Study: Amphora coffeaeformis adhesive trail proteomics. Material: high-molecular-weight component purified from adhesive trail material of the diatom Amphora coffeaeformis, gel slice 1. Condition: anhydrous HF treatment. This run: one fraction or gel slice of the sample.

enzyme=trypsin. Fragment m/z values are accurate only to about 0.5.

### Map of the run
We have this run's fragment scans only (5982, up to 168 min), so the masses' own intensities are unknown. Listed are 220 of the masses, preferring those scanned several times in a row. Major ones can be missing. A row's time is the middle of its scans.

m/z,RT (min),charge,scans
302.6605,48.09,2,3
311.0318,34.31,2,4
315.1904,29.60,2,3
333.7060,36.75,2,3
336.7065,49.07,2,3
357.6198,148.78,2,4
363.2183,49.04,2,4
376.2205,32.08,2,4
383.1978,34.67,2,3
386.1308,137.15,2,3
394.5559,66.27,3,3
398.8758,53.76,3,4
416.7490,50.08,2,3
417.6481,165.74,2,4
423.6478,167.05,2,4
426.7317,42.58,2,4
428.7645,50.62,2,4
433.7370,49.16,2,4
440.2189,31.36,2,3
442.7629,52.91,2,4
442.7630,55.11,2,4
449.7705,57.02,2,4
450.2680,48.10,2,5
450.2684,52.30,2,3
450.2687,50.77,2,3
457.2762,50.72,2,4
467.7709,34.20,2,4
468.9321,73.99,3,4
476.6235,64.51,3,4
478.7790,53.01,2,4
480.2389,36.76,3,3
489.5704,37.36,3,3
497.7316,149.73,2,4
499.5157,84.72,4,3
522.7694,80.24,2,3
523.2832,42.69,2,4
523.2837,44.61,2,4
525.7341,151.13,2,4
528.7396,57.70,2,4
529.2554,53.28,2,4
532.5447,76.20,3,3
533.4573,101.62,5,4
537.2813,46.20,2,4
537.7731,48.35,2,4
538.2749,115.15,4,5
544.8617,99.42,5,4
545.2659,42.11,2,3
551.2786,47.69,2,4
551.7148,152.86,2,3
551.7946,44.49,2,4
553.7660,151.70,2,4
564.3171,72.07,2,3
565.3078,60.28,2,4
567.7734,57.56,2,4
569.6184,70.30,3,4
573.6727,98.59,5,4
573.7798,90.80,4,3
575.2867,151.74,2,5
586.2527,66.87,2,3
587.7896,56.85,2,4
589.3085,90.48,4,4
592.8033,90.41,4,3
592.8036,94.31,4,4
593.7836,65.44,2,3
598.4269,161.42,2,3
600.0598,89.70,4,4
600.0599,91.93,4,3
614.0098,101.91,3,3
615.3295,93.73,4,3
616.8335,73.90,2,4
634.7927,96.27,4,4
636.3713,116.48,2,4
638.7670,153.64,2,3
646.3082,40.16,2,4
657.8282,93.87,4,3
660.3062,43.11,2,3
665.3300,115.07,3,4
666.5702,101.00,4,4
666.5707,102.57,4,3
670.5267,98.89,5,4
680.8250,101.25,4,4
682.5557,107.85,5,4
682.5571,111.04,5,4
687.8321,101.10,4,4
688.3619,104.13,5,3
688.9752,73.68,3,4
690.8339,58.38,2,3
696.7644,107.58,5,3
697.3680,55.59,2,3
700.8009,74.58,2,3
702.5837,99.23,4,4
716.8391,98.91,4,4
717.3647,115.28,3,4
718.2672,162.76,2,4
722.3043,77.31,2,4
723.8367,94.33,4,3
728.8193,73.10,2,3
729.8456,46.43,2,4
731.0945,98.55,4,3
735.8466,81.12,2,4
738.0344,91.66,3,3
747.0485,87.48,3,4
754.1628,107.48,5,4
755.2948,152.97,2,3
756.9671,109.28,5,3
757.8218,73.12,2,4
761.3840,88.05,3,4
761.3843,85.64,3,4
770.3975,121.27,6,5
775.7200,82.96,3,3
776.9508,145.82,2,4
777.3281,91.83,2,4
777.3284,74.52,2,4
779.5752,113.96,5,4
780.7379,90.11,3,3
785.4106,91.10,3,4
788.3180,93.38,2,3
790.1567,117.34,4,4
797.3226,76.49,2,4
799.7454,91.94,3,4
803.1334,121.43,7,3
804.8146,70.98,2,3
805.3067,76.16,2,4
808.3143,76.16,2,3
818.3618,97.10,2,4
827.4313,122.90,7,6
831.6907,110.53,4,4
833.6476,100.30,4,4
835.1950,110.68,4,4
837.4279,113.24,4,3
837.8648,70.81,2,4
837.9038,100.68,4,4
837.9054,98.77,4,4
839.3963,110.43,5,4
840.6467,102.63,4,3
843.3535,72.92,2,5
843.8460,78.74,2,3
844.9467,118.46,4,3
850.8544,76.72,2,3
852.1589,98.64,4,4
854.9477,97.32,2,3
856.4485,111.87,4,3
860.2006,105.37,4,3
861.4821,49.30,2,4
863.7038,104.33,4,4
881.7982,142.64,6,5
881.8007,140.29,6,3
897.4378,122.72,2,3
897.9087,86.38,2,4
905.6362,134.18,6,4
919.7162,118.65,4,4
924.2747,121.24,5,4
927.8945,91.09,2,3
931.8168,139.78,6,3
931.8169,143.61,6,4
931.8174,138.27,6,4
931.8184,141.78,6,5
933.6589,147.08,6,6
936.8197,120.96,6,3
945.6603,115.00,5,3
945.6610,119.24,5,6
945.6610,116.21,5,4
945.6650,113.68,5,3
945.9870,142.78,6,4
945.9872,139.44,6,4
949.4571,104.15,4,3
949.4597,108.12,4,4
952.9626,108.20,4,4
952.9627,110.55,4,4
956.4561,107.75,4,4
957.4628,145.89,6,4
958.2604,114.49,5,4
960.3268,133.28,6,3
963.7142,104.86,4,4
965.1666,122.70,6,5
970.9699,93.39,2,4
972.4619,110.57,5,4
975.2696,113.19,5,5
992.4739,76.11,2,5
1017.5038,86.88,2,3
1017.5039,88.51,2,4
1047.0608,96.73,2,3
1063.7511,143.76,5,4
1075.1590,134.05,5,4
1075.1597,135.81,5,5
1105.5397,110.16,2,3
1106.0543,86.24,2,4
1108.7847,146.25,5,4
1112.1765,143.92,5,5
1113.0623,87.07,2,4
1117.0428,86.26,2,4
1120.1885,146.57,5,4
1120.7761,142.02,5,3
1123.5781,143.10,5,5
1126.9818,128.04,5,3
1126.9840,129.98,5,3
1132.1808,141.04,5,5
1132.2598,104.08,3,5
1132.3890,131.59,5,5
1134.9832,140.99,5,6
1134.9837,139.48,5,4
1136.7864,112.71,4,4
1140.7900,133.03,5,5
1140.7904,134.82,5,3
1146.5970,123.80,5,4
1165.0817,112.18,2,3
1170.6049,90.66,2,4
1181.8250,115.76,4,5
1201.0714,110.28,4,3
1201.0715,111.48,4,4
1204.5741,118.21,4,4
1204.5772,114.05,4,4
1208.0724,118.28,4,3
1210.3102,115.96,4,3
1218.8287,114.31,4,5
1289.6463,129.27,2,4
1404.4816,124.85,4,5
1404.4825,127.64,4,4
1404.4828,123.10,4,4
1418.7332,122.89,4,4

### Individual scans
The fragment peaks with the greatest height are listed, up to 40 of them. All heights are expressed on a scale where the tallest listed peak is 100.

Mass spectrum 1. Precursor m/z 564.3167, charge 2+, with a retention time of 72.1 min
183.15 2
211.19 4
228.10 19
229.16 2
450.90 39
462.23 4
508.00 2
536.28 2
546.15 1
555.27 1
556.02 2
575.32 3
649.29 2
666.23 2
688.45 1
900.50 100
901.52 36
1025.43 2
Leading candidate: LNPDLLEVSK (0.99)
Protein: VWFD domain-containing protein (A0A516EZ45)
Assignments: b2-NH3+ = 211.19, b2+ = 228.10, y8++ = 450.90, y4+ = 462.23, y9++ = 508.00, b5-NH3+ = 536.28, precursor-NH3++ = 556.02, y5+ = 575.32, b6-NH3+ = 649.29, y6+ = 688.45, y8+ = 900.50, y8+ M+1 = 901.52

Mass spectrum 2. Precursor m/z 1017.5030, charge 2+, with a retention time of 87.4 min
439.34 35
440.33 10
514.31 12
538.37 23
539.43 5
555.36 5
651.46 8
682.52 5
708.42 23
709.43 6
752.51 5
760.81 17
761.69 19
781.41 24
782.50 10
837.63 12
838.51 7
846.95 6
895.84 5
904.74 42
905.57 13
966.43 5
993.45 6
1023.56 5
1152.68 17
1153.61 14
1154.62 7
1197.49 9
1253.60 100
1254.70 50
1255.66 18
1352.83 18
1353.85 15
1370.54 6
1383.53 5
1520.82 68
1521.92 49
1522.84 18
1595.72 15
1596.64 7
Leading candidate: LIN[Deamidated]GDPAVTEGEEGLVYTR (0.95)
Protein: Uncharacterized protein (A0A516EZ42)
Assignments: y3+ = 439.34, y3+ M+1 = 440.33, b5+ = 514.31, y4+ = 538.37, y4+ M+1 = 539.43, y5+ = 651.46, b7+ = 682.52, y6+ = 708.42, y6+ M+1 = 709.43, y14++ = 760.81, b8+ = 781.41, b8+ M+1 = 782.50, y7+ = 837.63, y7+ M+1 = 838.51, y16++ = 846.95, y17++ = 904.74, y8+ = 966.43, b10-H2O+ = 993.45, y9+ = 1023.56, y10+ = 1152.68, y10+ M+1 = 1153.61, b12+ = 1197.49, y11+ = 1253.60, y11+ M+1 = 1254.70, y12+ = 1352.83, y12+ M+1 = 1353.85, b14+ = 1383.53, y14+ = 1520.82, y14+ M+1 = 1521.92, b16+ = 1595.72, b16+ M+1 = 1596.64

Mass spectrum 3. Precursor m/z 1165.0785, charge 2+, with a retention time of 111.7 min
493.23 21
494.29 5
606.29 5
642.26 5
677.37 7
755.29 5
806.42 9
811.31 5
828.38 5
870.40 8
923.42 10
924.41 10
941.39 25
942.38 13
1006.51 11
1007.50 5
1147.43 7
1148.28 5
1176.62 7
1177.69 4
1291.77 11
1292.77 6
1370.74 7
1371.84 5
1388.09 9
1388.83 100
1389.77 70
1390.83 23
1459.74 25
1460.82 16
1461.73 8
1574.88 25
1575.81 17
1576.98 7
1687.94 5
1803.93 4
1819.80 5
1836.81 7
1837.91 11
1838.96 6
Leading candidate: AIDLNDIDAPN[Deamidated]GLSIEAISSSGR (0.90)
Protein: VWFD domain-containing protein (A0A516EZ61)
Assignments: y5+ = 493.23, y5+ M+1 = 494.29, y6+ = 606.29, b6+ = 642.26, y7+ = 677.37, b7+ = 755.29, y8+ = 806.42, b8+ = 870.40, b9-H2O+ = 923.42, b9-NH3+ = 924.41, b9+ = 941.39, b9+ M+1 = 942.38, y10+ = 1006.51, y10+ M+1 = 1007.50, y12+ = 1176.62, y12+ M+1 = 1177.69, y13+ = 1291.77, y13+ M+1 = 1292.77, y14-H2O+ = 1370.74, y14-H2O+ M+1 = 1371.84, y14+ = 1388.83, y14+ M+1 = 1389.77, y15+ = 1459.74, y15+ M+1 = 1460.82, y16+ = 1574.88, y16+ M+1 = 1575.81, y17+ = 1687.94, b18-NH3+ = 1819.80, b18+ = 1836.81

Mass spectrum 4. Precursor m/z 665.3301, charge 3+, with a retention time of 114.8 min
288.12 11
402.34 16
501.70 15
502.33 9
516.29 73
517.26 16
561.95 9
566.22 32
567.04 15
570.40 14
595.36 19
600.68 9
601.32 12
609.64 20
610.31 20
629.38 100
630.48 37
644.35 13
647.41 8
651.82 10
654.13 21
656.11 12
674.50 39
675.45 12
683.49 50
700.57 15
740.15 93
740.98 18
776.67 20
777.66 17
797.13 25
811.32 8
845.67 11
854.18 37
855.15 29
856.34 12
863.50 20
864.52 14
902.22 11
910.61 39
Leading candidate: THNLEPYFESFINNLR (0.99)
Protein: Keratin, type II cytoskeletal 1 (KRT1, P04264, Homo sapiens) (or a close relative), a common contaminant
Assignments: y2+ = 288.12, y3+ = 402.34, b8++ = 501.70, y4+ = 516.29, y4+ M+1 = 517.26, b9++ = 566.22, y9++ = 570.40, b5+ = 595.36, y5+ = 629.38, y5+ M+1 = 630.48, y10++ = 651.82, b11++ = 683.49, y11++ = 700.57, b12++ = 740.15, y6+ = 776.67, b13++ = 797.13, b14++ = 854.18, y7+ = 863.50, y7+ M+1 = 864.52, b15++ = 910.61

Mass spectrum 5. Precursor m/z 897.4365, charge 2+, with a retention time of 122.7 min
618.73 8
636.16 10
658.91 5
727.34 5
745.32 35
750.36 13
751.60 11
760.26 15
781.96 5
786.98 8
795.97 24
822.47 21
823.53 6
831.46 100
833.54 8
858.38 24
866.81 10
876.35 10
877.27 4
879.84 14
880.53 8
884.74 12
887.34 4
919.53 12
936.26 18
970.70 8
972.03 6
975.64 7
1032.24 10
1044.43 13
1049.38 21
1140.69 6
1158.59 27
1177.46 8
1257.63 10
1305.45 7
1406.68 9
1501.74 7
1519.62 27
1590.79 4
Leading candidate: VC[Carbamidomethyl]NYVNWIQQTIAAN (0.99)
Protein: Trypsin (P00761, Sus scrofa), a common contaminant
Assignments: b5+ = 636.16, y7-H2O+ = 727.34, y7+ = 745.32, b6+ = 750.36, y8+ = 858.38, b7+ = 936.26, y9+ = 1044.43, b8+ = 1049.38, y10+ = 1158.59, b9+ = 1177.46, y11+ = 1257.63, b10+ = 1305.45, b11+ = 1406.68, b12-H2O+ = 1501.74, b12+ = 1519.62, b13+ = 1590.79

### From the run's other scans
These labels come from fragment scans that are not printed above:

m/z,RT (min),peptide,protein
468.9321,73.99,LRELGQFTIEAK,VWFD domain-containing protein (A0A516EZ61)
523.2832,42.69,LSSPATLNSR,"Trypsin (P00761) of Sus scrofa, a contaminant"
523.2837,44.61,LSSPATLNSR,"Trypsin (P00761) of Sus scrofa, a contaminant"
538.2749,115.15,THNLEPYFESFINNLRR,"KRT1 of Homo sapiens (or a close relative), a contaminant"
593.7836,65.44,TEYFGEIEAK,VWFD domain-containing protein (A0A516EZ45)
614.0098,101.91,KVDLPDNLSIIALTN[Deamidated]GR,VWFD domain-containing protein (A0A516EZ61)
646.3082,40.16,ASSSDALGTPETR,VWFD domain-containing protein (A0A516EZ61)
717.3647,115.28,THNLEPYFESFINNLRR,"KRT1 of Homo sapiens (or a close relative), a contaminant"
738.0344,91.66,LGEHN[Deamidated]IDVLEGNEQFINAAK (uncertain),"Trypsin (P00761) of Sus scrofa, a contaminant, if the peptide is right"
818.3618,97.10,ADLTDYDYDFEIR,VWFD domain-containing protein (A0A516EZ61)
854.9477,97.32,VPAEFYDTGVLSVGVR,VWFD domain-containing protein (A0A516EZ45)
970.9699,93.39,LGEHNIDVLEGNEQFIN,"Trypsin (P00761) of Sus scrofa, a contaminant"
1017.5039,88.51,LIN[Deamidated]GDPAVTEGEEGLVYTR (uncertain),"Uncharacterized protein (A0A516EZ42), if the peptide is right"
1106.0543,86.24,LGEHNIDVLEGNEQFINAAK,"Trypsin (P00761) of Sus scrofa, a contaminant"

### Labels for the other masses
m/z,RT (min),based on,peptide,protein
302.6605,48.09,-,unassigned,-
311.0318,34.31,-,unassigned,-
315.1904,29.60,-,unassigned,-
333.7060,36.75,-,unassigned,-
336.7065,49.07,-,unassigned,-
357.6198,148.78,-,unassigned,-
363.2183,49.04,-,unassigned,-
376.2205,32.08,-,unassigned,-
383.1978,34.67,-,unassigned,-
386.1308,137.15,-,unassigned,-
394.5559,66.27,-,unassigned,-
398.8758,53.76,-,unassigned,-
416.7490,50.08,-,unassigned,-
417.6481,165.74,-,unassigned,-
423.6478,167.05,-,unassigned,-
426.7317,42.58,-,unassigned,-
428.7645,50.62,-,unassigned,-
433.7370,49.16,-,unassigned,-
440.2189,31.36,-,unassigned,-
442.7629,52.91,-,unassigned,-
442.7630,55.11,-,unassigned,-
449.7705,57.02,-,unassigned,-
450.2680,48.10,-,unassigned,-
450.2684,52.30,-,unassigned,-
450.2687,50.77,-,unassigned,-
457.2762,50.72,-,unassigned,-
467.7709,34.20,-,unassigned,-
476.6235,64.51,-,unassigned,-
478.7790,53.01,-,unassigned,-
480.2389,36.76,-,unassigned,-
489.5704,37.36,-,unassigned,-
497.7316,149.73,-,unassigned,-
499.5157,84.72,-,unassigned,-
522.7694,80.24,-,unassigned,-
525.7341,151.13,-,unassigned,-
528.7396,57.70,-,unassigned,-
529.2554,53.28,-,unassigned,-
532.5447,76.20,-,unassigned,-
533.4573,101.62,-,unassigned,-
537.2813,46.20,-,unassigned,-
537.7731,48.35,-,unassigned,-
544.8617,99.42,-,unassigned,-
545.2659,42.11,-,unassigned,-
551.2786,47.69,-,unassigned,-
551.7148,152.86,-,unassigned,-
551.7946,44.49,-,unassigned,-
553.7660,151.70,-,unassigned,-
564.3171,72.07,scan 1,LNPDLLEVSK,VWFD domain-containing protein (A0A516EZ45)
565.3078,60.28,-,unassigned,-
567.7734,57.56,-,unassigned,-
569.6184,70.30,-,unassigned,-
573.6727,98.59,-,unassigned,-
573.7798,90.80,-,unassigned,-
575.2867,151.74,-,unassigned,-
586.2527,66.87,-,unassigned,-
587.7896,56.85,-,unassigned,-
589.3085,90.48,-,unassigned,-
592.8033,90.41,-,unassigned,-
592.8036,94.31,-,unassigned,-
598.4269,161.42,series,"probably a PEG-type polymer or detergent, in a series with steps of C2H4O",-
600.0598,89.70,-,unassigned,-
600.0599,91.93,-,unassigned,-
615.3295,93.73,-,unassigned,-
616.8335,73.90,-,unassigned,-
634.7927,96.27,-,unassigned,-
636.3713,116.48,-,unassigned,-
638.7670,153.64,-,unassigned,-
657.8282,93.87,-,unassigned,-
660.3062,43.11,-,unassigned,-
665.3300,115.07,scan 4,THNLEPYFESFINNLR,"KRT1 of Homo sapiens (or a close relative), a contaminant"
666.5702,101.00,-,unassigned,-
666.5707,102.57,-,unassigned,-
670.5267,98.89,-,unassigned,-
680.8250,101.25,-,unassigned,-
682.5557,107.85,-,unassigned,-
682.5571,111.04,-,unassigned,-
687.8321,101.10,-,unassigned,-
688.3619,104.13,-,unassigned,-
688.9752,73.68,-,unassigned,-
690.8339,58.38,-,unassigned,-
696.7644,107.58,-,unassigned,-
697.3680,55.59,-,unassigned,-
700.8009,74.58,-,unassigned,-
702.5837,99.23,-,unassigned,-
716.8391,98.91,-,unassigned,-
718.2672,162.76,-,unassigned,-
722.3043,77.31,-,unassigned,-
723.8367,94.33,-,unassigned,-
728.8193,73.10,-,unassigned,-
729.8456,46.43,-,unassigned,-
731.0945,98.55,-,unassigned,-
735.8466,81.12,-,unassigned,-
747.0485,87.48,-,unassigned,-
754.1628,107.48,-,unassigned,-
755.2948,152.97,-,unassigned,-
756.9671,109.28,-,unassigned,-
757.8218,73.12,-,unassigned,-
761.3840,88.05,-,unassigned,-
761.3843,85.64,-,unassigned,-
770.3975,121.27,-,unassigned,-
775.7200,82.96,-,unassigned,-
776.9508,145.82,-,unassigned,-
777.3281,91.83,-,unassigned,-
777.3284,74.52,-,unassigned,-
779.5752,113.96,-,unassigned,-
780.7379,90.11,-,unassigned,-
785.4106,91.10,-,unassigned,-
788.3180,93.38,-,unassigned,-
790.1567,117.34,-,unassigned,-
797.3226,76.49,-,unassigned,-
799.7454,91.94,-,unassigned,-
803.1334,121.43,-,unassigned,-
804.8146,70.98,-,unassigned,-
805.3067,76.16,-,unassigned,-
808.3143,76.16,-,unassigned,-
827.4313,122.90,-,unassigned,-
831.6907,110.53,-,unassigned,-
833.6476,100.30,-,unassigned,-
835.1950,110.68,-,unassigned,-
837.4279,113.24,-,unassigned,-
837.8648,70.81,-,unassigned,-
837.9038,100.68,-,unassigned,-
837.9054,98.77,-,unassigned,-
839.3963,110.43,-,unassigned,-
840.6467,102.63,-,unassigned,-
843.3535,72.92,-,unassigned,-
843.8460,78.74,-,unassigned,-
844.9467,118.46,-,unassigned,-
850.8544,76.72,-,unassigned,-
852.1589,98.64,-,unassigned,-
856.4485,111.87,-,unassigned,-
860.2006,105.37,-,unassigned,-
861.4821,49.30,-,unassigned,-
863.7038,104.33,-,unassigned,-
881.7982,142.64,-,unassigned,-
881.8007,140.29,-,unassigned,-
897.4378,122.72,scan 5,VC[Carbamidomethyl]NYVNWIQQTIAAN,"Trypsin (P00761) of Sus scrofa, a contaminant"
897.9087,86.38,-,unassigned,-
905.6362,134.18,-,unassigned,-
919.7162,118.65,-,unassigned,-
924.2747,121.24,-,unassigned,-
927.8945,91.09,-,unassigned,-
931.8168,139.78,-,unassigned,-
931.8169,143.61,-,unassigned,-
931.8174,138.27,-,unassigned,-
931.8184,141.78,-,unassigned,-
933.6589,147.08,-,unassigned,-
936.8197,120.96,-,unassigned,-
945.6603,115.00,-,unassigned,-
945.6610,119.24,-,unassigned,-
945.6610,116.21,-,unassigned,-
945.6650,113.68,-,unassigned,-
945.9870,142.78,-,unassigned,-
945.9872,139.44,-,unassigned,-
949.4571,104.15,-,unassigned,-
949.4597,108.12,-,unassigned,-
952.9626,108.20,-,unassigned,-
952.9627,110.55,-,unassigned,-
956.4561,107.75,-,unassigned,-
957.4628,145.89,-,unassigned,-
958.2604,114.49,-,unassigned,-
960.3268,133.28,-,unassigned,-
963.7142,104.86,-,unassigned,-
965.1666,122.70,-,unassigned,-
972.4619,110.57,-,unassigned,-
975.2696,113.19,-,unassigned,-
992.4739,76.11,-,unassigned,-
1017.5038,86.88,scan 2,LIN[Deamidated]GDPAVTEGEEGLVYTR,Uncharacterized protein (A0A516EZ42)
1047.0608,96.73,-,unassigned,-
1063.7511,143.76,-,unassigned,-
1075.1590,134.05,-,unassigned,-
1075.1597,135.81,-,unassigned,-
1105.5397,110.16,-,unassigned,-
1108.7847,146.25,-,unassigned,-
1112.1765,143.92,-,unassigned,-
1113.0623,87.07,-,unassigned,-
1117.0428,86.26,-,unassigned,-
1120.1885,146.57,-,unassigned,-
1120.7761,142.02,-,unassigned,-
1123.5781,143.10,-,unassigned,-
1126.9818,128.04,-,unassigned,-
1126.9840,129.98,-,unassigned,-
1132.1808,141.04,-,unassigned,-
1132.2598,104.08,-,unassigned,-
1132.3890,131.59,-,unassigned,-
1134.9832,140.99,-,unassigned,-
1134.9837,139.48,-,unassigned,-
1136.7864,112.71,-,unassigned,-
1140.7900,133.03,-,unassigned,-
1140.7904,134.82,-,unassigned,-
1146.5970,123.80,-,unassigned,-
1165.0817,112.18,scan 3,AIDLNDIDAPN[Deamidated]GLSIEAISSSGR,VWFD domain-containing protein (A0A516EZ61)
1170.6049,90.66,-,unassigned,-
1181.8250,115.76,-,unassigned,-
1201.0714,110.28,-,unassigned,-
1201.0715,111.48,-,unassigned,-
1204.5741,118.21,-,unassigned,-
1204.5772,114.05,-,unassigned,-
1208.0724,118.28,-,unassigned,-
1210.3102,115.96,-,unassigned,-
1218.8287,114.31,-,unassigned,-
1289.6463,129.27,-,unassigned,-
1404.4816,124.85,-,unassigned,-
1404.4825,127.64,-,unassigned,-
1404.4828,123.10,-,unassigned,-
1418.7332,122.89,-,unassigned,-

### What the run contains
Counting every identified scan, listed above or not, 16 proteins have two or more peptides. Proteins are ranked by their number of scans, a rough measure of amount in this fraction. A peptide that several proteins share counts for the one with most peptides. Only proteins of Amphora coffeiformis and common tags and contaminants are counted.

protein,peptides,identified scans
"Trypsin (P00761, Sus scrofa), a common contaminant",12,56
VWFD domain-containing protein (A0A516EZ61),15,45
"Keratin, type II cytoskeletal 1 (KRT1, P04264, Homo sapiens), a common contaminant",27,42
"Keratin, type I cytoskeletal 10 (KRT10, P13645, Homo sapiens), a common contaminant",15,22
"Keratin, type II cytoskeletal 2 epidermal (KRT2, P35908, Homo sapiens), a common contaminant",15,17
"Albumin (ALB, P02769, Bos taurus), a common contaminant",7,17
Uncharacterized protein (A0A516EZ42),2,15
VWFD domain-containing protein (A0A516EZ45),4,11
"Keratin, type I cytoskeletal 9 (KRT9, P35527, Homo sapiens), a common contaminant",9,10
VWFD domain-containing protein (A0A516EZ43),3,10
"Actin (ACOF00016_LOCUS7353, A0A7S3L3A0)",4,5
"Heat shock protein 70 (ACOF00016_LOCUS4304, A0A7S3KZX9)",4,4
"Adenosylhomocysteinase (ACOF00016_LOCUS9162, A0A7S3L4Z1)",4,4
"Keratin, type I cytoskeletal 14 (KRT14, P02533, Homo sapiens), a common contaminant",2,2
"ATP synthase subunit beta (ACOF00016_LOCUS10512, A0A7S3P4X2)",2,2
VWFD domain-containing protein (A0A516EZ46),2,2